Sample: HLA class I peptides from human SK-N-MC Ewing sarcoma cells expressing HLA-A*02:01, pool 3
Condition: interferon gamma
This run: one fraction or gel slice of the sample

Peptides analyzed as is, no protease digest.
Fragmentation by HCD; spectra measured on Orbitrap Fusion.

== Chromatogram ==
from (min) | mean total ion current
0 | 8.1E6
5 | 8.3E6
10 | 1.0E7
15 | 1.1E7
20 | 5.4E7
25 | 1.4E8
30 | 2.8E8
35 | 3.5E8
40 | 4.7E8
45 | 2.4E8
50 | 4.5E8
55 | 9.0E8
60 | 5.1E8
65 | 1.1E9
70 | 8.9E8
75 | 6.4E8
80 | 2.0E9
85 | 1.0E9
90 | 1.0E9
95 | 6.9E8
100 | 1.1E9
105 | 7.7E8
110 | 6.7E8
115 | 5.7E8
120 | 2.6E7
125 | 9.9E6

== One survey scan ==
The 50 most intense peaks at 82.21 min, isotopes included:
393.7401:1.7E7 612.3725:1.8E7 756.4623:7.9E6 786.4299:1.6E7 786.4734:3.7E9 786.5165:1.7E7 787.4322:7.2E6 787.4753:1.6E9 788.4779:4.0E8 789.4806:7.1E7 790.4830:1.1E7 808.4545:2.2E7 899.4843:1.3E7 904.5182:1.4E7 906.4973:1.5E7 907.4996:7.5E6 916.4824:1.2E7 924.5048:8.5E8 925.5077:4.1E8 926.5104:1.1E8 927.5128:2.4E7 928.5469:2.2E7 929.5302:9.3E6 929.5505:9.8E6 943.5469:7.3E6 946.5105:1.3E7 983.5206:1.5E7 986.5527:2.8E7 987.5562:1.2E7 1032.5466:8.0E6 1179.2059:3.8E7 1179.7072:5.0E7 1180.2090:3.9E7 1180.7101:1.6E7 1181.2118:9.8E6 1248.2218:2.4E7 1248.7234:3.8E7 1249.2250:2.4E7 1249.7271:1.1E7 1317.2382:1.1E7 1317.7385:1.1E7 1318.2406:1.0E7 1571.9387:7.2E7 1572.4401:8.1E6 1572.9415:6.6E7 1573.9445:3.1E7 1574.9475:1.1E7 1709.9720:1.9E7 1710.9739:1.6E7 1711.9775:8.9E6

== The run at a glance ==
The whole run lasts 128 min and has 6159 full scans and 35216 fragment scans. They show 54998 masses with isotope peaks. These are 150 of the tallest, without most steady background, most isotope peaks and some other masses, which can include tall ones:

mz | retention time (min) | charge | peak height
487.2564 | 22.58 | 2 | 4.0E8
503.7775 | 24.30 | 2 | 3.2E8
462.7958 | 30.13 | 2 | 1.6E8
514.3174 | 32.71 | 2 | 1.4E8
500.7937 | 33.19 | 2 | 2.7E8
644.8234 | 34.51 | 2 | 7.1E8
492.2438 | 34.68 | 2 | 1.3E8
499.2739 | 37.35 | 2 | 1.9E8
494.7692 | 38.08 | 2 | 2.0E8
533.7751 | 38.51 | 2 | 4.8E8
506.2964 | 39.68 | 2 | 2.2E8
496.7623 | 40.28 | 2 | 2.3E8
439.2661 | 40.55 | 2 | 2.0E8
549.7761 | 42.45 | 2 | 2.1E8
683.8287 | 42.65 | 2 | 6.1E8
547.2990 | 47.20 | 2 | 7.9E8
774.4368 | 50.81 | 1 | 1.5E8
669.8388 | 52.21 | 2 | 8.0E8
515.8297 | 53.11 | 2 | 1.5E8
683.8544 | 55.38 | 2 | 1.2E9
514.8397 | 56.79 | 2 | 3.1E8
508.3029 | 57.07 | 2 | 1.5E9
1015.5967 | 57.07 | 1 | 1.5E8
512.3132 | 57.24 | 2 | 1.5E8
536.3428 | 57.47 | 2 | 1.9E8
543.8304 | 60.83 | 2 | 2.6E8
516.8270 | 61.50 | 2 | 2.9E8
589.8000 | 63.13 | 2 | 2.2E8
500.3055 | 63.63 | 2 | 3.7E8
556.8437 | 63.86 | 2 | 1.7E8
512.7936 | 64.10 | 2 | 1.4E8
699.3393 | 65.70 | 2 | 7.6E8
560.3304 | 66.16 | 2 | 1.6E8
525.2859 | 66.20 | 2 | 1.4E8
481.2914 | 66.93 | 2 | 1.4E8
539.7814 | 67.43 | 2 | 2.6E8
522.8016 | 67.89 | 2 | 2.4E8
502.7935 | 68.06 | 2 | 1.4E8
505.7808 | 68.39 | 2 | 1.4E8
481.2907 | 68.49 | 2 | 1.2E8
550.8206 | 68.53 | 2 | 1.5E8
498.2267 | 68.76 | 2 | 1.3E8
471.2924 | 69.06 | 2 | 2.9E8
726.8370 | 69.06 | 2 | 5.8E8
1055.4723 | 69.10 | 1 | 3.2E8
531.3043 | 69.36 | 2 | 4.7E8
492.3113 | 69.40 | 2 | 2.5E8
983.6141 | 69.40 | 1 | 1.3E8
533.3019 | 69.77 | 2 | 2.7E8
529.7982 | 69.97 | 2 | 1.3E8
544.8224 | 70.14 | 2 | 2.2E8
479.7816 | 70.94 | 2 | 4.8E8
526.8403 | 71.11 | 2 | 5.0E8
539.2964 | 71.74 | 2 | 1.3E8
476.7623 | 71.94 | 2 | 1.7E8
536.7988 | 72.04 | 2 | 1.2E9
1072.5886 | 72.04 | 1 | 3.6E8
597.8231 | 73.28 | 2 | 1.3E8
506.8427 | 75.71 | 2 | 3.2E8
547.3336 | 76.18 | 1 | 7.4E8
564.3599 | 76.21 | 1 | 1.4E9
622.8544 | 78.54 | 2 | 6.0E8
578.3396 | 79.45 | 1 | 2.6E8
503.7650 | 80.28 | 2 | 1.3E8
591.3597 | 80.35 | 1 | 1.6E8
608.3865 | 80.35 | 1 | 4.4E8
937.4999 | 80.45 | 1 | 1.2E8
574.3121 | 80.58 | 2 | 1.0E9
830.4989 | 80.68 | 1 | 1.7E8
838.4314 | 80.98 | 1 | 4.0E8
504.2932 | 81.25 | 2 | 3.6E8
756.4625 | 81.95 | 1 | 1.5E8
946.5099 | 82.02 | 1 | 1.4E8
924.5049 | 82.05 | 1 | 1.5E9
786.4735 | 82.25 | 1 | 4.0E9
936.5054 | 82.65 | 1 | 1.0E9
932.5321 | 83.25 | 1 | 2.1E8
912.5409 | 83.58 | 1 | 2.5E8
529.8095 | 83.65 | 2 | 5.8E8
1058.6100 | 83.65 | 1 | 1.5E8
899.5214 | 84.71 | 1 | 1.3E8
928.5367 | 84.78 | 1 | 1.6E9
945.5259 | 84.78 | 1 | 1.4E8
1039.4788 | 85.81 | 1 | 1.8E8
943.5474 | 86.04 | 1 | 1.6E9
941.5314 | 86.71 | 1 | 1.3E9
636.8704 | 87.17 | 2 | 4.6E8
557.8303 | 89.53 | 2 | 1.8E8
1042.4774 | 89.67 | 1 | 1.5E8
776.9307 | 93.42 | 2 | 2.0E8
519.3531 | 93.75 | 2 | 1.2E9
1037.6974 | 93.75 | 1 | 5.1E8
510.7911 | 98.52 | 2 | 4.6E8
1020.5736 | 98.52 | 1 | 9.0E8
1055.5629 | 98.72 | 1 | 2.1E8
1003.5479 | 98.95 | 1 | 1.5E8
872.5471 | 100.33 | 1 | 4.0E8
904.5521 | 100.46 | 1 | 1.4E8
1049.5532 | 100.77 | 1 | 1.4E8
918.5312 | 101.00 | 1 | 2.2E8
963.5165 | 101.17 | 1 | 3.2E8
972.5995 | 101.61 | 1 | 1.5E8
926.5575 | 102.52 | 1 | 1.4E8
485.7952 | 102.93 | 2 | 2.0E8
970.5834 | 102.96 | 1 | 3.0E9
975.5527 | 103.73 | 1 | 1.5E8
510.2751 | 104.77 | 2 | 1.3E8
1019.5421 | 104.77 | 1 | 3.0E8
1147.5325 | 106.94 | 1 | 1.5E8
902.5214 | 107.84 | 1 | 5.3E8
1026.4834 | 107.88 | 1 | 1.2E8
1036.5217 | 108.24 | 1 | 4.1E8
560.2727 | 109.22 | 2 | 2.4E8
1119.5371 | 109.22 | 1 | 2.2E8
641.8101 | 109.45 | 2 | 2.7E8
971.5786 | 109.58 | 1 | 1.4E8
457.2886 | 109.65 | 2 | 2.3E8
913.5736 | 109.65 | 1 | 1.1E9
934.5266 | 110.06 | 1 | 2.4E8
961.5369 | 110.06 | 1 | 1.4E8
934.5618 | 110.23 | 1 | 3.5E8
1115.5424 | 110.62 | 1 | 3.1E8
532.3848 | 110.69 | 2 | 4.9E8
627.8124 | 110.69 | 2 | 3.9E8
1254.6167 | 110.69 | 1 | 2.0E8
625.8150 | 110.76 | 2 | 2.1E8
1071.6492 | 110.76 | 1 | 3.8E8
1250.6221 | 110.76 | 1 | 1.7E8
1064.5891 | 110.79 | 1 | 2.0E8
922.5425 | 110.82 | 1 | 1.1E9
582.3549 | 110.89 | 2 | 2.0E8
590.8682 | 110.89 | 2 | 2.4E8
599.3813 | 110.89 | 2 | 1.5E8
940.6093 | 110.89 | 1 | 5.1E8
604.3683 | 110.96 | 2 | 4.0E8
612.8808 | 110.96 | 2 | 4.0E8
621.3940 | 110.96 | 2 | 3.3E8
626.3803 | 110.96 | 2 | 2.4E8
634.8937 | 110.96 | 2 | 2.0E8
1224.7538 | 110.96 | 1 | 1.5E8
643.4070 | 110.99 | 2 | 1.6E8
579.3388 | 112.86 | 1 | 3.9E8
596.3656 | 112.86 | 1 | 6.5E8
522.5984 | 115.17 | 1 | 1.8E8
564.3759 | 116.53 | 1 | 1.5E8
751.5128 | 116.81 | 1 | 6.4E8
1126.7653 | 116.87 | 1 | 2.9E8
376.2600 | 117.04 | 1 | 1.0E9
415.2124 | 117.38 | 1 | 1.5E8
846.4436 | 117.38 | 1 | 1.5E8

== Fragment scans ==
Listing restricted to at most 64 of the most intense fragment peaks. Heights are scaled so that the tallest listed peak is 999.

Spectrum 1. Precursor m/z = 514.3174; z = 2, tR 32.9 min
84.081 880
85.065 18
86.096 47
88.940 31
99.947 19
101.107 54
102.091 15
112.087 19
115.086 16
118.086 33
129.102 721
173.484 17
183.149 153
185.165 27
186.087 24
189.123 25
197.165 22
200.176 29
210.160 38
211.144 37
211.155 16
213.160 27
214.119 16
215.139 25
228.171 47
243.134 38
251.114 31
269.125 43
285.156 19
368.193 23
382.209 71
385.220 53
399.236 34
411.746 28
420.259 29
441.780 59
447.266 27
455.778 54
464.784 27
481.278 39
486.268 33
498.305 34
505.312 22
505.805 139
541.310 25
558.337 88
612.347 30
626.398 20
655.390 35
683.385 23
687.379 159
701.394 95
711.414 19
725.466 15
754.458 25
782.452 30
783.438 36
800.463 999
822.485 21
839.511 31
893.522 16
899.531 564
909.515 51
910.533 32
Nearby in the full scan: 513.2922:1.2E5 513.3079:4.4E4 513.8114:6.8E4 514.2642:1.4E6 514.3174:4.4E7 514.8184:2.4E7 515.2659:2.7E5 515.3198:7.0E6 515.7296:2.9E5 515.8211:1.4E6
Proposed peptide: KVLERVNAV [high, 99%]
Peaks accounted for:
84.081 880 immonium K-NH3
85.065 18 n/a
86.096 47 immonium L/I
88.940 31 n/a
99.947 19 n/a
101.107 54 a1
102.091 15 n/a
112.087 19 immonium R-NH3
115.086 16 n/a
118.086 33 y1
129.102 721 n/a
173.484 17 n/a
183.149 153 n/a
185.165 27 int VL-CO
186.087 24 int NA
189.123 25 y2
197.165 22 n/a
200.176 29 a2
210.160 38 b2-H2O
211.144 37 b2-NH3
211.155 16 n/a
213.160 27 int VL
214.119 16 int VN
215.139 25 int LE-CO
228.171 47 b2
243.134 38 int LE
251.114 31 n/a
269.125 43 n/a
285.156 19 y3-H2O
368.193 23 n/a
382.209 71 n/a
385.220 53 int ERV
399.236 34 int LER
411.746 28 b7-NH3^2+
420.259 29 b7^2+
441.780 59 n/a
447.266 27 b8-NH3^2+
455.778 54 b8^2+
464.784 27 n/a
481.278 39 n/a
486.268 33 n/a
498.305 34 int VLER
505.312 22 parent-H2O^2+
505.805 139 parent-NH3^2+
541.310 25 y5-NH3
558.337 88 y5
612.347 30 n/a
626.398 20 b5
655.390 35 n/a
683.385 23 n/a
687.379 159 y6
701.394 95 n/a
711.414 19 n/a
725.466 15 b6
754.458 25 n/a
782.452 30 y7-H2O
783.438 36 y7-NH3
800.463 999 y7
822.485 21 b7-NH3
839.511 31 b7
893.522 16 b8-NH3
899.531 564 y8
909.515 51 n/a
910.533 32 n/a

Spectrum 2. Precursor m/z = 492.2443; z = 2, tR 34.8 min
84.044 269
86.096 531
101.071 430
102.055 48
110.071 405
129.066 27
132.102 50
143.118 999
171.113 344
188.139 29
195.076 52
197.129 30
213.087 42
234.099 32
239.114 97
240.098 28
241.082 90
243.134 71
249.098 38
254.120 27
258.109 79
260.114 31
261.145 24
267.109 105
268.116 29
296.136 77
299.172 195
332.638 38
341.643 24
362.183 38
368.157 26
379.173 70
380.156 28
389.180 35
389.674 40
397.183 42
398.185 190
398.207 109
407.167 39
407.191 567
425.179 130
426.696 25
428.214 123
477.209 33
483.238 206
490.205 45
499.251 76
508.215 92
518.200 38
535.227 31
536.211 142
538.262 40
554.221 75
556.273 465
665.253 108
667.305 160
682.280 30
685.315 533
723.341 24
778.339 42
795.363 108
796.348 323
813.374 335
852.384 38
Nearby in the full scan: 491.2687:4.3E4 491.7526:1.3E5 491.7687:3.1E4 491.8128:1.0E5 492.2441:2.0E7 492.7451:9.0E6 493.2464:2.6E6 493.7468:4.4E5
Proposed peptide: GLQEGTHEL [high, 99%]
Peaks accounted for:
84.044 269 immonium E-H2O
86.096 531 immonium L/I
101.071 430 immonium Q
102.055 48 immonium E
110.071 405 immonium H
129.066 27 n/a
132.102 50 y1
143.118 999 a2
171.113 344 b2
188.139 29 n/a
195.076 52 n/a
197.129 30 n/a
213.087 42 n/a
234.099 32 n/a
239.114 97 int TH
240.098 28 int QE-H2O
241.082 90 n/a
243.134 71 y2-H2O
249.098 38 int HE-H2O
254.120 27 n/a
258.109 79 int QE
260.114 31 n/a
261.145 24 y2
267.109 105 int HE
268.116 29 n/a
296.136 77 int GTH
299.172 195 b3
332.638 38 n/a
341.643 24 n/a
362.183 38 n/a
368.157 26 int THE
379.173 70 n/a
380.156 28 n/a
389.180 35 n/a
389.674 40 n/a
397.183 42 n/a
398.185 190 y7-H2O^2+
398.207 109 y3
407.167 39 n/a
407.191 567 y7^2+
425.179 130 int EGTH
426.696 25 b8^2+
428.214 123 b4
477.209 33 n/a
483.238 206 parent-H2O^2+
490.205 45 n/a
499.251 76 y4
508.215 92 n/a
518.200 38 n/a
535.227 31 n/a
536.211 142 n/a
538.262 40 y5-H2O
554.221 75 n/a
556.273 465 y5
665.253 108 n/a
667.305 160 y6-H2O
682.280 30 n/a
685.315 533 y6
723.341 24 b7
778.339 42 n/a
795.363 108 y7-H2O
796.348 323 y7-NH3
813.374 335 y7
852.384 38 b8

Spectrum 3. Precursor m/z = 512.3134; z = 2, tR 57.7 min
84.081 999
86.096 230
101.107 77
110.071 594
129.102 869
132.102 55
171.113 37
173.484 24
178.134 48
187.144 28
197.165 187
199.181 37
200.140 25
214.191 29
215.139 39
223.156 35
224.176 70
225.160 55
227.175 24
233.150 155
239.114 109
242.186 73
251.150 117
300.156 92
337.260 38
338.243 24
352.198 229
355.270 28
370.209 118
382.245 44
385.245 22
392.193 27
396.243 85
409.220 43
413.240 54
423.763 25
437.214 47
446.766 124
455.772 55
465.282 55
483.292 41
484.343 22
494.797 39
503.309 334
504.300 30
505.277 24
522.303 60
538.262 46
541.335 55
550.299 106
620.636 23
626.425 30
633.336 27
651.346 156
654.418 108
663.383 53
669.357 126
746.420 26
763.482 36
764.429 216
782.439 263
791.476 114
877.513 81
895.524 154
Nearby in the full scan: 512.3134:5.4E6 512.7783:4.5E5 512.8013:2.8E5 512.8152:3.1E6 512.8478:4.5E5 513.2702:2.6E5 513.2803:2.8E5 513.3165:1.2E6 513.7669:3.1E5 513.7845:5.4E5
Proposed peptide: KLLGELHTL [high, 99%]
Peaks accounted for:
84.081 999 immonium K-NH3
86.096 230 immonium L/I
101.107 77 a1
110.071 594 immonium H
129.102 869 n/a
132.102 55 y1
171.113 37 int LG
173.484 24 n/a
178.134 48 n/a
187.144 28 n/a
197.165 187 n/a
199.181 37 int LL-CO
200.140 25 n/a
214.191 29 a2
215.139 39 y2-H2O
223.156 35 int LH-CO
224.176 70 b2-H2O
225.160 55 b2-NH3
227.175 24 int LL
233.150 155 y2
239.114 109 int HT
242.186 73 b2
251.150 117 int LH
300.156 92 int LGE
337.260 38 b3-H2O
338.243 24 b3-NH3
352.198 229 y3-H2O
355.270 28 b3
370.209 118 y3
382.245 44 n/a
385.245 22 n/a
392.193 27 n/a
396.243 85 b7^2+
409.220 43 n/a
413.240 54 int LLGE
423.763 25 n/a
437.214 47 int GELH
446.766 124 b8^2+
455.772 55 n/a
465.282 55 y4-H2O
483.292 41 y4
484.343 22 n/a
494.797 39 n/a
503.309 334 parent-H2O^2+
504.300 30 n/a
505.277 24 n/a
522.303 60 n/a
538.262 46 n/a
541.335 55 b5
550.299 106 n/a
620.636 23 n/a
626.425 30 a6
633.336 27 n/a
651.346 156 y6-H2O
654.418 108 b6
663.383 53 n/a
669.357 126 y6
746.420 26 n/a
763.482 36 a7
764.429 216 y7-H2O
782.439 263 y7
791.476 114 b7
877.513 81 y8-H2O
895.524 154 y8

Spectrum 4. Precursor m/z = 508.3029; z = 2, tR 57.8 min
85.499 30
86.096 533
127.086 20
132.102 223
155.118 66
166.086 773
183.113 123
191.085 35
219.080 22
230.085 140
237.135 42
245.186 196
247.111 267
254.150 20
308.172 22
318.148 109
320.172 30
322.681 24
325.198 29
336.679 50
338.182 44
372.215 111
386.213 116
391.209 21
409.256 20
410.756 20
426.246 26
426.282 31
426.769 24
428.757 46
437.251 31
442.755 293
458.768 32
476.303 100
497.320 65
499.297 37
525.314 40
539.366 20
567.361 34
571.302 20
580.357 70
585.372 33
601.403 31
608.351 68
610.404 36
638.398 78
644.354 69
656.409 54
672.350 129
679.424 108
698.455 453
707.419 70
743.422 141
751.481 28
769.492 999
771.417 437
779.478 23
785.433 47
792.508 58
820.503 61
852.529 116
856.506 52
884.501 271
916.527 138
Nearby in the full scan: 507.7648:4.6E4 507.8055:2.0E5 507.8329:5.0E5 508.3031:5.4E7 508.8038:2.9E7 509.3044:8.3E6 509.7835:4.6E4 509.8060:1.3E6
Proposed peptide: VM(+15.99)APRTVLL [high, 99%]
Peaks accounted for:
85.499 30 n/a
86.096 533 immonium L/I
127.086 20 n/a
132.102 223 y1
155.118 66 n/a
166.086 773 n/a
183.113 123 b2-CH4SO
191.085 35 int M(+15.99)A-CO
219.080 22 int M(+15.99)A
230.085 140 n/a
237.135 42 n/a
245.186 196 y2
247.111 267 b2
254.150 20 b3-CH4SO
308.172 22 n/a
318.148 109 b3
320.172 30 n/a
322.681 24 n/a
325.198 29 int APR
336.679 50 b6^2+
338.182 44 n/a
372.215 111 n/a
386.213 116 b7^2+
391.209 21 n/a
409.256 20 n/a
410.756 20 n/a
426.246 26 int APRT
426.282 31 n/a
426.769 24 y8-CH4SO^2+
428.757 46 n/a
437.251 31 n/a
442.755 293 b8^2+
458.768 32 y8^2+
476.303 100 parent-CH4SO^2+
497.320 65 n/a
499.297 37 parent-H2O^2+
525.314 40 n/a
539.366 20 n/a
567.361 34 int PRTVL
571.302 20 b5
580.357 70 n/a
585.372 33 n/a
601.403 31 y5
608.351 68 b6-CH4SO
610.404 36 n/a
638.398 78 n/a
644.354 69 a6
656.409 54 n/a
672.350 129 b6
679.424 108 n/a
698.455 453 y6
707.419 70 b7-CH4SO
743.422 141 a7
751.481 28 y7-H2O
769.492 999 y7
771.417 437 b7
779.478 23 n/a
785.433 47 n/a
792.508 58 n/a
820.503 61 b8-CH4SO
852.529 116 y8-CH4SO
856.506 52 a8
884.501 271 b8
916.527 138 y8

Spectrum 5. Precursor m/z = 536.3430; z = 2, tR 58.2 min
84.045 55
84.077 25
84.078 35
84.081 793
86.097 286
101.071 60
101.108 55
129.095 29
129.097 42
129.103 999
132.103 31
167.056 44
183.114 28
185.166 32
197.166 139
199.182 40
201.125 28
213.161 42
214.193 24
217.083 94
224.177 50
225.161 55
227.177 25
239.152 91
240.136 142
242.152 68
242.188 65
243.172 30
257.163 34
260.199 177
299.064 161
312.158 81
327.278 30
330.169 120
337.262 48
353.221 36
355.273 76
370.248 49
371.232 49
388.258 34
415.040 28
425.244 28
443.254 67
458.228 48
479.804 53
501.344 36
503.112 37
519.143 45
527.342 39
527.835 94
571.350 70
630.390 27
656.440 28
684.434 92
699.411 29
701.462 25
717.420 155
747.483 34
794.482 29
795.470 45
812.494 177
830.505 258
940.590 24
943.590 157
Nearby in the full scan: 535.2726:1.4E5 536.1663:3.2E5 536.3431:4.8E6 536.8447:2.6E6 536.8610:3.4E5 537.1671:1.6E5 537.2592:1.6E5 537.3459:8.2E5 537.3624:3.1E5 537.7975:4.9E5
Proposed peptide: KLISELQKL [high, 99%]
Peaks accounted for:
84.045 55 immonium E-H2O
84.077 25 n/a
84.078 35 n/a
84.081 793 immonium K-NH3
86.097 286 immonium L/I
101.071 60 immonium Q
101.108 55 a1
129.095 29 n/a
129.097 42 n/a
129.103 999 n/a
132.103 31 y1
167.056 44 n/a
183.114 28 n/a
185.166 32 n/a
197.166 139 n/a
199.182 40 n/a
201.125 28 n/a
213.161 42 n/a
214.193 24 a2
217.083 94 n/a
224.177 50 b2-H2O
225.161 55 b2-NH3
227.177 25 n/a
239.152 91 n/a
240.136 142 n/a
242.152 68 n/a
242.188 65 b2
243.172 30 y2-NH3
257.163 34 n/a
260.199 177 y2
299.064 161 n/a
312.158 81 int ISE-H2O
327.278 30 a3
330.169 120 int ISE
337.262 48 b3-H2O
353.221 36 n/a
355.273 76 b3
370.248 49 y3-H2O
371.232 49 y3-NH3
388.258 34 y3
415.040 28 n/a
425.244 28 n/a
443.254 67 int LISE
458.228 48 int SELQ
479.804 53 n/a
501.344 36 y4
503.112 37 n/a
519.143 45 n/a
527.342 39 parent-H2O^2+
527.835 94 parent-NH3^2+
571.350 70 b5
630.390 27 y5
656.440 28 a6
684.434 92 b6
699.411 29 y6-H2O
701.462 25 n/a
717.420 155 y6
747.483 34 n/a
794.482 29 b7-H2O
795.470 45 b7-NH3
812.494 177 b7
830.505 258 y7
940.590 24 b8
943.590 157 y8

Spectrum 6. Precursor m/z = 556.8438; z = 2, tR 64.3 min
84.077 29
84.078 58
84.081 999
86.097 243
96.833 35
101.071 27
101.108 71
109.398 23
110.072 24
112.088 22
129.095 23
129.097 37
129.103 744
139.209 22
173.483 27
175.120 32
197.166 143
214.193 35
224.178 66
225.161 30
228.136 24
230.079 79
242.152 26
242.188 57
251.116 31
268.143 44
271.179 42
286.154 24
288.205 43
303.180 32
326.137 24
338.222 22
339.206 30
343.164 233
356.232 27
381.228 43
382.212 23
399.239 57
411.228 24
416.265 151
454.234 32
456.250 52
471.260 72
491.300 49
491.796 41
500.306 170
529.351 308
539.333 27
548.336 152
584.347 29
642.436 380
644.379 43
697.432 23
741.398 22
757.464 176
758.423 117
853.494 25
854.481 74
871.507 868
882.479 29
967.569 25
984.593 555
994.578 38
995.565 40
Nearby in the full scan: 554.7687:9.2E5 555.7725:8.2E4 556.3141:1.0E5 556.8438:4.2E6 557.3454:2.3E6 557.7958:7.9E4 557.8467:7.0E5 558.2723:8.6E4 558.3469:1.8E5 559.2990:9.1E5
Proposed peptide: KLNDLIQRL [high, 99%]
Peaks accounted for:
84.077 29 n/a
84.078 58 n/a
84.081 999 immonium K-NH3
86.097 243 immonium L/I
96.833 35 n/a
101.071 27 immonium Q
101.108 71 a1
109.398 23 n/a
110.072 24 n/a
112.088 22 immonium R-NH3
129.095 23 n/a
129.097 37 n/a
129.103 744 n/a
139.209 22 n/a
173.483 27 n/a
175.120 32 n/a
197.166 143 n/a
214.193 35 a2
224.178 66 b2-H2O
225.161 30 b2-NH3
228.136 24 int LN
230.079 79 int ND
242.152 26 int IQ
242.188 57 b2
251.116 31 n/a
268.143 44 n/a
271.179 42 y2-NH3
286.154 24 n/a
288.205 43 y2
303.180 32 n/a
326.137 24 n/a
338.222 22 b3-H2O
339.206 30 b3-NH3
343.164 233 int LND
356.232 27 b3
381.228 43 n/a
382.212 23 n/a
399.239 57 y3-NH3
411.228 24 n/a
416.265 151 y3
454.234 32 b4-NH3
456.250 52 int LNDL
471.260 72 b4
491.300 49 b8^2+
491.796 41 n/a
500.306 170 n/a
529.351 308 y4
539.333 27 n/a
548.336 152 parent-NH3^2+
584.347 29 b5
642.436 380 y5
644.379 43 n/a
697.432 23 b6
741.398 22 n/a
757.464 176 y6
758.423 117 n/a
853.494 25 y7-H2O
854.481 74 y7-NH3
871.507 868 y7
882.479 29 n/a
967.569 25 y8-NH3
984.593 555 y8
994.578 38 n/a
995.565 40 n/a

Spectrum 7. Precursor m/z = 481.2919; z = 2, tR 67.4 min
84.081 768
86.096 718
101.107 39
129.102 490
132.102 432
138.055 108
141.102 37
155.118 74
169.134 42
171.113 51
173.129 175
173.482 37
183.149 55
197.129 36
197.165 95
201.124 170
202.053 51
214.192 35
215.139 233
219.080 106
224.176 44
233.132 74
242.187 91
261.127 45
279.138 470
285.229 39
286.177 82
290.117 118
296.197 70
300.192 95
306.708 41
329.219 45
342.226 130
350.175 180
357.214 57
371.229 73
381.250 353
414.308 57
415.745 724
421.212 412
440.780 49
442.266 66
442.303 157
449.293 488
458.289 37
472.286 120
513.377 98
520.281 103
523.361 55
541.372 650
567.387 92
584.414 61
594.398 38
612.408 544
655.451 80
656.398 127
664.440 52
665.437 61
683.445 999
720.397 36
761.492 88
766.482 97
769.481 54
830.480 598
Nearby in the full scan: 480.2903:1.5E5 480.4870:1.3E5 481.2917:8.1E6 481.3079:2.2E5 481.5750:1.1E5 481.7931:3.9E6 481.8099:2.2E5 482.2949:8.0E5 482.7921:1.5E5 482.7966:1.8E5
Proposed peptide: KLSLVAAM(+15.99)L [high, 99%]
Peaks accounted for:
84.081 768 immonium K-NH3
86.096 718 immonium L/I
101.107 39 a1
129.102 490 n/a
132.102 432 y1
138.055 108 n/a
141.102 37 n/a
155.118 74 n/a
169.134 42 n/a
171.113 51 int VA
173.129 175 int LS-CO
173.482 37 n/a
183.149 55 n/a
197.129 36 n/a
197.165 95 n/a
201.124 170 int LS
202.053 51 n/a
214.192 35 a2
215.139 233 y2-CH4SO
219.080 106 int AM(+15.99)
224.176 44 b2-H2O
233.132 74 n/a
242.187 91 b2
261.127 45 y2-H2O
279.138 470 y2
285.229 39 n/a
286.177 82 y3-CH4SO
290.117 118 int AAM(+15.99)
296.197 70 n/a
300.192 95 int SLV
306.708 41 b6^2+
329.219 45 b3
342.226 130 b7^2+
350.175 180 y3
357.214 57 y4-CH4SO
371.229 73 int SLVA
381.250 353 n/a
414.308 57 a4
415.745 724 b8^2+
421.212 412 y4
440.780 49 n/a
442.266 66 n/a
442.303 157 b4
449.293 488 parent-CH4SO^2+
458.289 37 n/a
472.286 120 parent-H2O^2+
513.377 98 a5
520.281 103 y5
523.361 55 b5-H2O
541.372 650 b5
567.387 92 n/a
584.414 61 a6
594.398 38 b6-H2O
612.408 544 b6
655.451 80 a7
656.398 127 y7-CH4SO
664.440 52 n/a
665.437 61 b7-H2O
683.445 999 b7
720.397 36 y7
761.492 88 n/a
766.482 97 b8-CH4SO
769.481 54 y8-CH4SO
830.480 598 b8

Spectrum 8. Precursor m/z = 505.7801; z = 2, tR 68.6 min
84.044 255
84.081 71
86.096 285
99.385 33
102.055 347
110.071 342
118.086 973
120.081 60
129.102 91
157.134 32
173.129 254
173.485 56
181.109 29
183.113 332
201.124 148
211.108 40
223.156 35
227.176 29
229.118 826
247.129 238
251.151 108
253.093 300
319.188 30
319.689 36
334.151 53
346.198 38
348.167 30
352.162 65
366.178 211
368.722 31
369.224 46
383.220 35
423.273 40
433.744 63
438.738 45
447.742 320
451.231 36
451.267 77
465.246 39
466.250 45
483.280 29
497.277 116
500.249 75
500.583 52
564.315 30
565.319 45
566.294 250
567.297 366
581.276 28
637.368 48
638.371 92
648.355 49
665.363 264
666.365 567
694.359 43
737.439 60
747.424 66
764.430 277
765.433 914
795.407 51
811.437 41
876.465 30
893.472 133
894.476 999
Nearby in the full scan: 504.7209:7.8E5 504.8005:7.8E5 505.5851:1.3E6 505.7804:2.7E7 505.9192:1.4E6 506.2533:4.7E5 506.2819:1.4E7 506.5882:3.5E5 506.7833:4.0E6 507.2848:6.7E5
Proposed peptide: SILHDVVEV [high, 99%]
Peaks accounted for:
84.044 255 immonium E-H2O
84.081 71 n/a
86.096 285 immonium L/I
99.385 33 n/a
102.055 347 immonium E
110.071 342 immonium H
118.086 973 y1
120.081 60 n/a
129.102 91 n/a
157.134 32 n/a
173.129 254 a2
173.485 56 n/a
181.109 29 n/a
183.113 332 b2-H2O
201.124 148 b2
211.108 40 n/a
223.156 35 int LH-CO
227.176 29 int IL
229.118 826 y2-H2O
247.129 238 y2
251.151 108 int LH
253.093 300 int HD
319.188 30 n/a
319.689 36 n/a
334.151 53 n/a
346.198 38 y3
348.167 30 n/a
352.162 65 int HDV
366.178 211 int LHD
368.722 31 n/a
369.224 46 n/a
383.220 35 n/a
423.273 40 a4
433.744 63 n/a
438.738 45 n/a
447.742 320 n/a
451.231 36 int HDVV
451.267 77 b4
465.246 39 int LHDV
466.250 45 n/a
483.280 29 n/a
497.277 116 n/a
500.249 75 n/a
500.583 52 n/a
564.315 30 n/a
565.319 45 n/a
566.294 250 b5
567.297 366 n/a
581.276 28 n/a
637.368 48 a6
638.371 92 n/a
648.355 49 n/a
665.363 264 b6
666.365 567 n/a
694.359 43 n/a
737.439 60 n/a
747.424 66 n/a
764.430 277 b7
765.433 914 n/a
795.407 51 n/a
811.437 41 n/a
876.465 30 n/a
893.472 133 b8
894.476 999 n/a

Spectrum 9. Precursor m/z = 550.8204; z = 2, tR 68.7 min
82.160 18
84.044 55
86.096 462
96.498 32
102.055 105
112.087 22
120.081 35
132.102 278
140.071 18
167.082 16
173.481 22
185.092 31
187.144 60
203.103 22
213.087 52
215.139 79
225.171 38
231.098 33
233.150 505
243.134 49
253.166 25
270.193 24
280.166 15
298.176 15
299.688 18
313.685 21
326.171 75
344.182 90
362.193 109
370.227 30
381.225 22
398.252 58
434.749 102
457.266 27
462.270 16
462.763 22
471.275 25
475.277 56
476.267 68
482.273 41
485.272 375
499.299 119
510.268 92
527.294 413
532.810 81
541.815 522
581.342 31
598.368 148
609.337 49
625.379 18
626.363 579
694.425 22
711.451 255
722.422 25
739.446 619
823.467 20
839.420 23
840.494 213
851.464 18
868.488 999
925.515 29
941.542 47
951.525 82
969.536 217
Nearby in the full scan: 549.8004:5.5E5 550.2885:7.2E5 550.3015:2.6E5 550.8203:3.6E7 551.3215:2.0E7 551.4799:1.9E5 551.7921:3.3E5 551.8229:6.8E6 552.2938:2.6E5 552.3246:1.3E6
Proposed peptide: RLQEVIETL [high, 99%]
Peaks accounted for:
82.160 18 n/a
84.044 55 immonium E-H2O
86.096 462 immonium L/I
96.498 32 n/a
102.055 105 immonium E
112.087 22 immonium R-NH3
120.081 35 n/a
132.102 278 y1
140.071 18 n/a
167.082 16 n/a
173.481 22 n/a
185.092 31 n/a
187.144 60 n/a
203.103 22 int ET-CO
213.087 52 int ET-H2O
215.139 79 y2-H2O
225.171 38 n/a
231.098 33 int ET
233.150 505 y2
243.134 49 int IE
253.166 25 b2-NH3
270.193 24 b2
280.166 15 n/a
298.176 15 n/a
299.688 18 n/a
313.685 21 b5^2+
326.171 75 n/a
344.182 90 y3-H2O
362.193 109 y3
370.227 30 b6^2+
381.225 22 b3-NH3
398.252 58 b3
434.749 102 b7^2+
457.266 27 y4-H2O
462.270 16 n/a
462.763 22 n/a
471.275 25 n/a
475.277 56 y4
476.267 68 b8-H2O^2+
482.273 41 n/a
485.272 375 b8^2+
499.299 119 a4
510.268 92 b4-NH3
527.294 413 b4
532.810 81 n/a
541.815 522 parent-H2O^2+
581.342 31 n/a
598.368 148 a5
609.337 49 b5-NH3
625.379 18 n/a
626.363 579 b5
694.425 22 n/a
711.451 255 a6
722.422 25 b6-NH3
739.446 619 b6
823.467 20 n/a
839.420 23 n/a
840.494 213 a7
851.464 18 b7-NH3
868.488 999 b7
925.515 29 n/a
941.542 47 a8
951.525 82 b8-H2O
969.536 217 b8

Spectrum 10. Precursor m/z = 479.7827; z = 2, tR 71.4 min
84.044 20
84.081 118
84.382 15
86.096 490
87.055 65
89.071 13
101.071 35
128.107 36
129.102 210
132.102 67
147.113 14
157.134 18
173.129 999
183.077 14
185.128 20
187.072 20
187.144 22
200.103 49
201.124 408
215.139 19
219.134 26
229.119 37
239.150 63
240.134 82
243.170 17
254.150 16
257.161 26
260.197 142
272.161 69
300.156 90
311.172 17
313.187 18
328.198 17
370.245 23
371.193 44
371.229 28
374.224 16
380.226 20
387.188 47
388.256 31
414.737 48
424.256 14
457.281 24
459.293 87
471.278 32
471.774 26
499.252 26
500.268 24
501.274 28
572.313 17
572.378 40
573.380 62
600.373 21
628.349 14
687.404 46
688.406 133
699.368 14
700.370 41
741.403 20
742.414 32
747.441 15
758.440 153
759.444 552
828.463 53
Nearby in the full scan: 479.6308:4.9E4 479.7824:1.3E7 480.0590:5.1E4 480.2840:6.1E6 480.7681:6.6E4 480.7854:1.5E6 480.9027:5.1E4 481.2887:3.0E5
Proposed peptide: SLADIAQKL [high, 99%]
Peaks accounted for:
84.044 20 immonium Q-NH3
84.081 118 immonium K-NH3
84.382 15 n/a
86.096 490 immonium L/I
87.055 65 n/a
89.071 13 n/a
101.071 35 immonium Q
128.107 36 n/a
129.102 210 n/a
132.102 67 y1
147.113 14 n/a
157.134 18 int LA-CO
173.129 999 a2
183.077 14 n/a
185.128 20 int LA
187.072 20 int AD
187.144 22 n/a
200.103 49 int AQ
201.124 408 b2
215.139 19 n/a
219.134 26 n/a
229.119 37 int DI
239.150 63 n/a
240.134 82 n/a
243.170 17 y2-NH3
254.150 16 b3-H2O
257.161 26 int QK
260.197 142 y2
272.161 69 b3
300.156 90 int LAD
311.172 17 n/a
313.187 18 int IAQ
328.198 17 int AQK
370.245 23 y3-H2O
371.193 44 int ADIA
371.229 28 y3-NH3
374.224 16 n/a
380.226 20 n/a
387.188 47 b4
388.256 31 y3
414.737 48 n/a
424.256 14 n/a
457.281 24 n/a
459.293 87 y4
471.278 32 n/a
471.774 26 n/a
499.252 26 n/a
500.268 24 b5
501.274 28 n/a
572.313 17 n/a
572.378 40 y5
573.380 62 n/a
600.373 21 n/a
628.349 14 n/a
687.404 46 y6
688.406 133 n/a
699.368 14 b7
700.370 41 n/a
741.403 20 n/a
742.414 32 n/a
747.441 15 n/a
758.440 153 y7
759.444 552 n/a
828.463 53 n/a

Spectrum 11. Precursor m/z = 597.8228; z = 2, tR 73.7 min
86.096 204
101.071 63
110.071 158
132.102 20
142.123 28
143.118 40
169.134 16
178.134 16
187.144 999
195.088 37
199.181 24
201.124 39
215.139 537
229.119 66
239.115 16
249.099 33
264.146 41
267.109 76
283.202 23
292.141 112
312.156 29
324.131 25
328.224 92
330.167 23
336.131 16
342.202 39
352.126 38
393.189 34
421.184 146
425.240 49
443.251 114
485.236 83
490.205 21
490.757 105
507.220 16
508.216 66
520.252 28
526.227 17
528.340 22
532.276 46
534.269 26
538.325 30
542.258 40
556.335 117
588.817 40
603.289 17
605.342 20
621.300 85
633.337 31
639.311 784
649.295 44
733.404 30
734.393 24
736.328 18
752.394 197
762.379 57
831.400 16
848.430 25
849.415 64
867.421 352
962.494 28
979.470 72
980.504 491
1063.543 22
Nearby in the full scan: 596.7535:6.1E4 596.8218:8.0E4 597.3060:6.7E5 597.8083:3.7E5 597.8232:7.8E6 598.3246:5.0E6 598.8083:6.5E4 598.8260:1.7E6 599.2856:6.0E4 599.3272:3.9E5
Proposed peptide: TLIDLPGHESL [high, 99%]
Peaks accounted for:
86.096 204 immonium L/I
101.071 63 n/a
110.071 158 immonium H
132.102 20 y1
142.123 28 n/a
143.118 40 n/a
169.134 16 n/a
178.134 16 n/a
187.144 999 a2
195.088 37 int GH
199.181 24 n/a
201.124 39 y2-H2O
215.139 537 b2
229.119 66 int ID
239.115 16 int HE-CO
249.099 33 int HE-H2O
264.146 41 n/a
267.109 76 int HE
283.202 23 n/a
292.141 112 int PGH
312.156 29 n/a
324.131 25 int GHE
328.224 92 b3
330.167 23 y3-H2O
336.131 16 n/a
342.202 39 int LID
352.126 38 n/a
393.189 34 n/a
421.184 146 int PGHE
425.240 49 b4-H2O
443.251 114 b4
485.236 83 y4
490.205 21 n/a
490.757 105 y9^2+
507.220 16 n/a
508.216 66 int PGHES
520.252 28 n/a
526.227 17 n/a
528.340 22 a5
532.276 46 b10^2+
534.269 26 n/a
538.325 30 b5-H2O
542.258 40 y5
556.335 117 b5
588.817 40 parent-H2O^2+
603.289 17 n/a
605.342 20 n/a
621.300 85 y6-H2O
633.337 31 n/a
639.311 784 y6
649.295 44 n/a
733.404 30 n/a
734.393 24 n/a
736.328 18 n/a
752.394 197 y7
762.379 57 n/a
831.400 16 n/a
848.430 25 n/a
849.415 64 y8-H2O
867.421 352 y8
962.494 28 y9-H2O
979.470 72 n/a
980.504 491 y9
1063.543 22 b10

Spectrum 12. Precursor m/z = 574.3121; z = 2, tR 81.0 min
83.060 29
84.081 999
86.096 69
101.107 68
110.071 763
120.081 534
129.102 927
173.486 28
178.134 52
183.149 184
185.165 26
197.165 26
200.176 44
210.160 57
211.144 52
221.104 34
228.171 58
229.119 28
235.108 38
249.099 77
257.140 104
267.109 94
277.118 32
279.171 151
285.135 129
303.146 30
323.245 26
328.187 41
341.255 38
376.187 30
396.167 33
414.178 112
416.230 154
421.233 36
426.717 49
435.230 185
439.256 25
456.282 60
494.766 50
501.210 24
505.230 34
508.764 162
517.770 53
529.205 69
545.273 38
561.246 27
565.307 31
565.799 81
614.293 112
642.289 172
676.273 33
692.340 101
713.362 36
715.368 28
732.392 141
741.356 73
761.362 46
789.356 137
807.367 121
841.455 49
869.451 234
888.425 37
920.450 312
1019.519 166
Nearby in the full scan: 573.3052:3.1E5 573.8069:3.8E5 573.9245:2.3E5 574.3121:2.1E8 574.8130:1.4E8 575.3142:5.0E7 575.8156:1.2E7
Proposed peptide: KVLDFEHFL [high, 99%]
Peaks accounted for:
83.060 29 n/a
84.081 999 immonium K-NH3
86.096 69 immonium L/I
101.107 68 a1
110.071 763 immonium H
120.081 534 immonium F
129.102 927 n/a
173.486 28 n/a
178.134 52 n/a
183.149 184 n/a
185.165 26 n/a
197.165 26 n/a
200.176 44 a2
210.160 57 b2-H2O
211.144 52 b2-NH3
221.104 34 n/a
228.171 58 b2
229.119 28 int LD
235.108 38 n/a
249.099 77 int EH-H2O
257.140 104 int HF-CO
267.109 94 int EH
277.118 32 int FE
279.171 151 y2
285.135 129 int HF
303.146 30 n/a
323.245 26 b3-H2O
328.187 41 int VLD
341.255 38 b3
376.187 30 int LDF
396.167 33 int FEH-H2O
414.178 112 int FEH
416.230 154 y3
421.233 36 n/a
426.717 49 b7-NH3^2+
435.230 185 b7^2+
439.256 25 b4-NH3
456.282 60 b4
494.766 50 n/a
501.210 24 n/a
505.230 34 int LDFE
508.764 162 b8^2+
517.770 53 n/a
529.205 69 int DFEH
545.273 38 y4
561.246 27 int FEHF
565.307 31 parent-H2O^2+
565.799 81 parent-NH3^2+
614.293 112 n/a
642.289 172 n/a
676.273 33 n/a
692.340 101 y5
713.362 36 n/a
715.368 28 b6-NH3
732.392 141 b6
741.356 73 n/a
761.362 46 n/a
789.356 137 y6-H2O
807.367 121 y6
841.455 49 a7
869.451 234 b7
888.425 37 n/a
920.450 312 y7
1019.519 166 y8

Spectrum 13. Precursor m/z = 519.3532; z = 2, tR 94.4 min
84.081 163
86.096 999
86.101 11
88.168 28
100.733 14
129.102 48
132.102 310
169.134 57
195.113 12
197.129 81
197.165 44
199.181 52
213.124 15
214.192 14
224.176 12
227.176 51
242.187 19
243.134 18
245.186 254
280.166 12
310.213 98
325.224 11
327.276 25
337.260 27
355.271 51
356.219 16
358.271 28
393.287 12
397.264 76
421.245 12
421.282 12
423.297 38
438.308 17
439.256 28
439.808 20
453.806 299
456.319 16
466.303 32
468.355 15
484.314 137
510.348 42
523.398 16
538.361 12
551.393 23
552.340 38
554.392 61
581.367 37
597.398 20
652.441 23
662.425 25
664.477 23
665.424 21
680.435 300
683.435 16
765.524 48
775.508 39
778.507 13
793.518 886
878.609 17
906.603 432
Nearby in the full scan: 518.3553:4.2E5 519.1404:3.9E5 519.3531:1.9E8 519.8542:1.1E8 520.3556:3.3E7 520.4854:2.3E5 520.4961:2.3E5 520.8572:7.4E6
Proposed peptide: KLLEPVLLL [high, 99%]
Peaks accounted for:
84.081 163 immonium K-NH3
86.096 999 immonium L/I
86.101 11 n/a
88.168 28 n/a
100.733 14 n/a
129.102 48 n/a
132.102 310 y1
169.134 57 int PV-CO
195.113 12 n/a
197.129 81 int PV
197.165 44 n/a
199.181 52 n/a
213.124 15 n/a
214.192 14 a2
224.176 12 b2-H2O
227.176 51 y2-H2O
242.187 19 b2
243.134 18 int LE
245.186 254 y2
280.166 12 n/a
310.213 98 int PVL
325.224 11 n/a
327.276 25 a3
337.260 27 b3-H2O
355.271 51 b3
356.219 16 int LLE
358.271 28 y3
393.287 12 n/a
397.264 76 b7^2+
421.245 12 n/a
421.282 12 n/a
423.297 38 int PVLL
438.308 17 n/a
439.256 28 int LEPV
439.808 20 n/a
453.806 299 b8^2+
456.319 16 a4
466.303 32 b4-H2O
468.355 15 n/a
484.314 137 b4
510.348 42 parent-H2O^2+
523.398 16 n/a
538.361 12 n/a
551.393 23 n/a
552.340 38 n/a
554.392 61 y5
581.367 37 b5
597.398 20 n/a
652.441 23 a6
662.425 25 b6-H2O
664.477 23 n/a
665.424 21 y6-H2O
680.435 300 b6
683.435 16 y6
765.524 48 a7
775.508 39 b7-H2O
778.507 13 y7-H2O
793.518 886 b7
878.609 17 a8
906.603 432 b8

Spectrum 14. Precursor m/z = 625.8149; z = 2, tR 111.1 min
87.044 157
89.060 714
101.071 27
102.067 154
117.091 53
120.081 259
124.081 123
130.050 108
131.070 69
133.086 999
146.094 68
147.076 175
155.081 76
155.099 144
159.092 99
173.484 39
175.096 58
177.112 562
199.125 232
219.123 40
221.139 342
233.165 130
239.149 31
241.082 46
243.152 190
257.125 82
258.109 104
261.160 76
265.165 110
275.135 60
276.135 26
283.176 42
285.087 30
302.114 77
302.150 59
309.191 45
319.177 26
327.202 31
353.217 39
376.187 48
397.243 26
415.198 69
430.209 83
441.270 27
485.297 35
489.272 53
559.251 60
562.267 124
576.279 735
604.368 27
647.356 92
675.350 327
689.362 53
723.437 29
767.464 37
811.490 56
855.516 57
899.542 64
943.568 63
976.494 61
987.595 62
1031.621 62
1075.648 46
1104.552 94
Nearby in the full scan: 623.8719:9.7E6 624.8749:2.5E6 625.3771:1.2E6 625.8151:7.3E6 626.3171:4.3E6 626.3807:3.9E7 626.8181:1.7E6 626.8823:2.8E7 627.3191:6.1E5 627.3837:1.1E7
Proposed peptide: FLWDLPGFQQ [high, 98%]
Peaks accounted for:
87.044 157 n/a
89.060 714 n/a
101.071 27 immonium Q
102.067 154 n/a
117.091 53 n/a
120.081 259 immonium F
124.081 123 n/a
130.050 108 y1-NH3
131.070 69 n/a
133.086 999 n/a
146.094 68 n/a
147.076 175 y1
155.081 76 n/a
155.099 144 n/a
159.092 99 immonium W
173.484 39 n/a
175.096 58 n/a
177.112 562 n/a
199.125 232 n/a
219.123 40 n/a
221.139 342 n/a
233.165 130 a2
239.149 31 n/a
241.082 46 n/a
243.152 190 b2-H2O
257.125 82 y2-H2O
258.109 104 y2-NH3
261.160 76 b2
265.165 110 n/a
275.135 60 y2
276.135 26 n/a
283.176 42 n/a
285.087 30 n/a
302.114 77 n/a
302.150 59 int PGF
309.191 45 n/a
319.177 26 n/a
327.202 31 n/a
353.217 39 n/a
376.187 48 n/a
397.243 26 n/a
415.198 69 int LWD
430.209 83 int PGFQ
441.270 27 n/a
485.297 35 n/a
489.272 53 n/a
559.251 60 y5-NH3
562.267 124 b4
576.279 735 y5
604.368 27 n/a
647.356 92 a5
675.350 327 b5
689.362 53 y6
723.437 29 n/a
767.464 37 n/a
811.490 56 n/a
855.516 57 n/a
899.542 64 n/a
943.568 63 n/a
976.494 61 b8
987.595 62 n/a
1031.621 62 n/a
1075.648 46 n/a
1104.552 94 b9

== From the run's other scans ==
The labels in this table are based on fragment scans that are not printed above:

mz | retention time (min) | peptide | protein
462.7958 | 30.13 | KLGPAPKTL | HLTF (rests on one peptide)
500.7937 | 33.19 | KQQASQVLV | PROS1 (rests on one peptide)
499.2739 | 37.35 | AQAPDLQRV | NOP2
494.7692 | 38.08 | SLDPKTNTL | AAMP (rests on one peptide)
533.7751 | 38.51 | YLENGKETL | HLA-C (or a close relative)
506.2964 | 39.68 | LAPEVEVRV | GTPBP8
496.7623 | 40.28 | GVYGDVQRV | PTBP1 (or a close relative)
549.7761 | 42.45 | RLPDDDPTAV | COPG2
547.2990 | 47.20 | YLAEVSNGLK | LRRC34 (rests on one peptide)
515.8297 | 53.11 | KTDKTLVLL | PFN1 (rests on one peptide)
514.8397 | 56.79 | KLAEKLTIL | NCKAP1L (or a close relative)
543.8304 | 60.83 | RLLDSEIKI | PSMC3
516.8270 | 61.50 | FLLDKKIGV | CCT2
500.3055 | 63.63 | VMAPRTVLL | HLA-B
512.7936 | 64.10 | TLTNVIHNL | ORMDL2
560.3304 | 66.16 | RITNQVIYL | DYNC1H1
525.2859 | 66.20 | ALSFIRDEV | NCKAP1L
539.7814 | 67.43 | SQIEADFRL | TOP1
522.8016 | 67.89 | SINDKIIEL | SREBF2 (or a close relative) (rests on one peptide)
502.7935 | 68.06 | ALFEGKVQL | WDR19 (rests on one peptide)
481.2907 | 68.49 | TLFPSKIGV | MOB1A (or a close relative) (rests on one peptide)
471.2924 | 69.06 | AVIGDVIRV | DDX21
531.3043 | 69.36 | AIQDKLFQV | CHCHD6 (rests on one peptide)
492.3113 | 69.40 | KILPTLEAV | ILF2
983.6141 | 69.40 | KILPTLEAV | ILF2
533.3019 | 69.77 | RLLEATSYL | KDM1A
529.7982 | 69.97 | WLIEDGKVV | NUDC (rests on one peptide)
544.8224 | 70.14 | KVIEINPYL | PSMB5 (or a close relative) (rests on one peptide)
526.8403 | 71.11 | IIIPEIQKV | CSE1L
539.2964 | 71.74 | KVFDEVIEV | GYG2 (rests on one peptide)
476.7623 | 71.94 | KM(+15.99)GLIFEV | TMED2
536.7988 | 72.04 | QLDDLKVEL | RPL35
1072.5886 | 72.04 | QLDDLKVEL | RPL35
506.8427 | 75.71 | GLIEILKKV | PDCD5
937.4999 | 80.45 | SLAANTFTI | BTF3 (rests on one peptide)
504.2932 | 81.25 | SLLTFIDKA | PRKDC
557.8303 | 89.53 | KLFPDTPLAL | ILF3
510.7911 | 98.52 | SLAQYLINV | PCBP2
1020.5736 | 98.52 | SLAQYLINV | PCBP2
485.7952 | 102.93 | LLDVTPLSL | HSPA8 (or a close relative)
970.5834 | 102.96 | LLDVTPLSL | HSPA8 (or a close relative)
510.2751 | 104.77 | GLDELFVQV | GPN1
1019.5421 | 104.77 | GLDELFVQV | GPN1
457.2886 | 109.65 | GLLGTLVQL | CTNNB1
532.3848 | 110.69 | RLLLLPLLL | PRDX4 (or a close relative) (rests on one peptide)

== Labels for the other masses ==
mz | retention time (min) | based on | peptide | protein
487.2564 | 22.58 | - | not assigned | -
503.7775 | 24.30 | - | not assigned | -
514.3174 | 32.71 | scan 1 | KVLERVNAV | PSME2
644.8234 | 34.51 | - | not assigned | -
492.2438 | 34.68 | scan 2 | GLQEGTHEL | SRP72
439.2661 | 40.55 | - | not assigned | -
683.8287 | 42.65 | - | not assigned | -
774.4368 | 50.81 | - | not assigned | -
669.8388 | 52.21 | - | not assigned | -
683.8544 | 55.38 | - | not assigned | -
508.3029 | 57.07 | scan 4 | VM(+15.99)APRTVLL | HLA-B
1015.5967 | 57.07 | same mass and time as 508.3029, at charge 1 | VM(+15.99)APRTVLL | HLA-B
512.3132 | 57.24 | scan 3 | KLLGELHTL | PCM1
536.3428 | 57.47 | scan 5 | KLISELQKL | RIF1
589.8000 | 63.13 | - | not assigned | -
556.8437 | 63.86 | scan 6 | KLNDLIQRL | COPA
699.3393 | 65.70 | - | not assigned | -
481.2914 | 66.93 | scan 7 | KLSLVAAM(+15.99)L | HSPA5
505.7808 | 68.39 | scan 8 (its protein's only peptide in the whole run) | SILHDVVEV | SPAG7 (rests on one peptide)
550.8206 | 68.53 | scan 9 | RLQEVIETL | PSMD12
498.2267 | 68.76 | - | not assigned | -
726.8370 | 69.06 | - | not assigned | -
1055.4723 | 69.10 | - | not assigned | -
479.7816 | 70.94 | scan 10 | SLADIAQKL | PSMD3
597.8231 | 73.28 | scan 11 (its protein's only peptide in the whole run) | TLIDLPGHESL | SRPRB (rests on one peptide)
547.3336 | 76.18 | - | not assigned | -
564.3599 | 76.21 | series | probably an ethoxylated polymer, one of a series with steps of C2H4O | -
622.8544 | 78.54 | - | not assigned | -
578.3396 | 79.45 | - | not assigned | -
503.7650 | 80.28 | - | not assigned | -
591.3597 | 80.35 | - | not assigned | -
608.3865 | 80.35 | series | probably an ethoxylated polymer, one of a series with steps of C2H4O | -
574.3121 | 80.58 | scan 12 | KVLDFEHFL | MYL6
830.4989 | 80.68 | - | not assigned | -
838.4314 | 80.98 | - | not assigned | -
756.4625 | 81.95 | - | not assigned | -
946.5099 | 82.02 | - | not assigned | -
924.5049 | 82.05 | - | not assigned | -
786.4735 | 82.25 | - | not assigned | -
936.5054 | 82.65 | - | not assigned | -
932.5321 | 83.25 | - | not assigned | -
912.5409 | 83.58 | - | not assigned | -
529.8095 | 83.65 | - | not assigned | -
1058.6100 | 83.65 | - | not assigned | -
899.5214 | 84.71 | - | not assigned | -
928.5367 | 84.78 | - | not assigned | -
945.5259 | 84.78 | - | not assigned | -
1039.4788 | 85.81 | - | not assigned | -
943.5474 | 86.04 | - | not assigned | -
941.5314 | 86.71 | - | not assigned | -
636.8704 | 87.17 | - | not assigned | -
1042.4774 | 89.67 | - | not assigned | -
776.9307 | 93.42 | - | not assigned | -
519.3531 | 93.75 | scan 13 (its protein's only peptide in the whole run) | KLLEPVLLL | RPS16 (rests on one peptide)
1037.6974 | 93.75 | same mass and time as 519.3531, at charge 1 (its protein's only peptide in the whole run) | KLLEPVLLL | RPS16 (rests on one peptide)
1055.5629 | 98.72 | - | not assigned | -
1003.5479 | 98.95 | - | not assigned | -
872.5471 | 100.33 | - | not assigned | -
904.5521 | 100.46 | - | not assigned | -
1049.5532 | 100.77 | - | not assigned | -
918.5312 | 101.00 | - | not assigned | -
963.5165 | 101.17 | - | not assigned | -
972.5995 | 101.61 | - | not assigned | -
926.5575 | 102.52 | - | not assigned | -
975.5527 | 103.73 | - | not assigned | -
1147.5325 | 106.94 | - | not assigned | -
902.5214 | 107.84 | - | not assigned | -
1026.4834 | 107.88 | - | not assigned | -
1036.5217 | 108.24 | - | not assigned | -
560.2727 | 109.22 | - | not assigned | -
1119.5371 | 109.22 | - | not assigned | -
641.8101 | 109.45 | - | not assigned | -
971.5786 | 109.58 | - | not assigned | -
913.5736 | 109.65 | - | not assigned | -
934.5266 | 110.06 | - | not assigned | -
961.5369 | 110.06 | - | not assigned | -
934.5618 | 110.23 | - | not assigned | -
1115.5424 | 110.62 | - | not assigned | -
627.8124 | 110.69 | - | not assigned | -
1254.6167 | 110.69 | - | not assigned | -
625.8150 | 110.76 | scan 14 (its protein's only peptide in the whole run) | FLWDLPGFQQ | GDF6 (rests on one peptide)
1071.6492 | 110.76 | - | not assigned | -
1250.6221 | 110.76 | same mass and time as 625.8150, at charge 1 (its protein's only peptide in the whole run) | FLWDLPGFQQ | GDF6 (rests on one peptide)
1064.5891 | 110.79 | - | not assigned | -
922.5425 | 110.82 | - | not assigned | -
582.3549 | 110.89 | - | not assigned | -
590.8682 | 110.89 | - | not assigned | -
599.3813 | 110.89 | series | probably an ethoxylated polymer, one of a series with steps of C2H4O | -
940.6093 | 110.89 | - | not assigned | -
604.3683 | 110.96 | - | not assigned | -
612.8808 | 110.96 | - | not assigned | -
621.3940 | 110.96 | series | probably an ethoxylated polymer, one of a series with steps of C2H4O | -
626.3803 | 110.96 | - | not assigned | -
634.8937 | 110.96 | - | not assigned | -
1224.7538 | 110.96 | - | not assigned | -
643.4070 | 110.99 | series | probably an ethoxylated polymer, one of a series with steps of C2H4O | -
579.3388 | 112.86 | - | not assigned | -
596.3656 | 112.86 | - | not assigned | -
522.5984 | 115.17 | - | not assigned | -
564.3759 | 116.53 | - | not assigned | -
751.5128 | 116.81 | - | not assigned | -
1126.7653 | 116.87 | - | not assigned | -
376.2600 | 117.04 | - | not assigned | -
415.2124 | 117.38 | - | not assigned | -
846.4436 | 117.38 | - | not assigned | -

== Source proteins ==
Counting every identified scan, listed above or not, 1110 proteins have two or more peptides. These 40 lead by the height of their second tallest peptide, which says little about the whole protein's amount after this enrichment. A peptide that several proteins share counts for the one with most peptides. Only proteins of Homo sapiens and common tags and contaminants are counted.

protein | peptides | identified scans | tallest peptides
Nck-associated protein 1-like (NCKAP1L, P55160) | 7 | 25 | 3.1E8 1.4E8 1.8E7
DNA-dependent protein kinase catalytic subunit (PRKDC, P78527) | 22 | 42 | 3.6E8 9.1E7 7.0E7
Heat shock cognate 71 kDa protein (HSPA8, P11142) | 7 | 62 | 2.0E8 5.3E7 4.1E7
Cytoplasmic dynein 1 heavy chain 1 (DYNC1H1, Q14204) | 19 | 41 | 1.6E8 4.8E7 1.9E7
T-complex protein 1 subunit beta (CCT2, P78371) | 4 | 26 | 2.9E8 4.1E7 2.2E7
Caprin-1 (CAPRIN1, Q14444) | 8 | 29 | 3.7E7 3.6E7 5.1E6
Cyclic AMP-dependent transcription factor ATF-4 (ATF4, P18848) | 3 | 10 | 4.5E7 3.3E7 5.9E6
Tuberin (TSC2, P49815) | 3 | 15 | 6.4E7 3.1E7 2.9E6
Adenylate kinase 2, mitochondrial (AK2, P54819) | 2 | 11 | 4.3E7 2.6E7
Exportin-1 (XPO1, O14980) | 3 | 35 | 7.8E7 2.5E7 1.0E6
Clathrin heavy chain 1 (CLTC, Q00610) | 10 | 23 | 4.2E7 2.5E7 1.0E7
Interferon-induced 35 kDa protein (IFI35, P80217) | 4 | 10 | 4.9E7 2.2E7 7.3E5
Large ribosomal subunit protein eL15 (RPL15, P61313) | 3 | 10 | 6.9E7 2.1E7 7.1E5
Nucleolar protein 11 (NOL11, Q9H8H0) | 7 | 22 | 6.5E7 2.0E7 1.3E7
Cytochrome c oxidase subunit 2 (MT-CO2, P00403) | 3 | 14 | 3.7E7 1.7E7 2.1E6
Coatomer subunit gamma-2 (COPG2, Q9UBF2) | 2 | 30 | 2.1E8 1.6E7
GPN-loop GTPase 1 (GPN1, Q9HCN4) | 2 | 14 | 1.3E8 1.6E7
26S proteasome non-ATPase regulatory subunit 2 (PSMD2, Q13200) | 7 | 21 | 4.3E7 1.5E7 9.6E6
Signal transducer and activator of transcription 6 (STAT6, P42226) | 4 | 8 | 2.0E7 1.5E7 6.7E5
Elongation factor 2 (EEF2, P13639) | 8 | 22 | 4.8E7 1.4E7 4.0E6
T-complex protein 1 subunit delta (CCT4, P50991) | 5 | 18 | 2.7E7 1.4E7 7.2E6
Dual E2 ubiquitin-conjugating enzyme/E3 ubiquitin-protein ligase BIRC6 (BIRC6, Q9NR09) | 7 | 13 | 1.4E7 1.4E7 5.7E6
Squalene monooxygenase (SQLE, Q14534) | 2 | 8 | 8.7E7 1.4E7
Lysine-specific histone demethylase 1A (KDM1A, O60341) | 2 | 24 | 2.7E8 1.3E7
Signal transducer and activator of transcription 1-alpha/beta (STAT1, P42224) | 11 | 23 | 6.0E7 1.3E7 4.5E6
Plectin (PLEC, Q15149) | 13 | 21 | 3.6E7 1.3E7 6.2E6
26S proteasome non-ATPase regulatory subunit 3 (PSMD3, O43242) | 5 | 18 | 4.8E8 1.3E7 1.8E6
2'-5'-oligoadenylate synthase 3 (OAS3, Q9Y6K5) | 3 | 13 | 8.0E7 1.3E7 7.9E5
Alpha-ketoglutarate-dependent dioxygenase alkB homolog 3 (ALKBH3, Q96Q83) | 2 | 8 | 2.7E7 1.3E7
Laminin subunit beta-1 (LAMB1, P07942) | 8 | 28 | 8.5E7 1.2E7 4.3E6
Transmembrane emp24 domain-containing protein 2 (TMED2, Q15363) | 3 | 22 | 1.7E8 1.2E7 3.3E6
Midasin (MDN1, Q9NU22) | 6 | 12 | 3.4E7 1.2E7 5.9E6
Probable ATP-dependent RNA helicase DDX49 (DDX49, Q9Y6V7) | 2 | 11 | 7.8E7 1.2E7
Exocyst complex component 6 (EXOC6, Q8TAG9) | 2 | 11 | 4.5E7 1.2E7
HLA class I histocompatibility antigen, B alpha chain (HLA-B, P01889) | 7 | 60 | 1.5E9 1.1E7 3.6E6
DNA-directed RNA polymerases I and III subunit RPAC1 (POLR1C, O15160) | 4 | 17 | 3.1E7 1.1E7 1.0E7
Gametogenetin-binding protein 2 (GGNBP2, Q9H3C7) | 3 | 13 | 5.9E7 1.1E7 8.3E5
Teashirt homolog 3 (TSHZ3, Q63HK5) | 3 | 9 | 2.3E7 1.1E7 1.8E6
Histone H2A type 1-B/E (H2AC4, P04908) (or a close relative) | 2 | 6 | 4.3E7 1.1E7
5'-3' exoribonuclease 1 (XRN1, Q8IZH2) | 3 | 4 | 1.6E7 1.1E7 0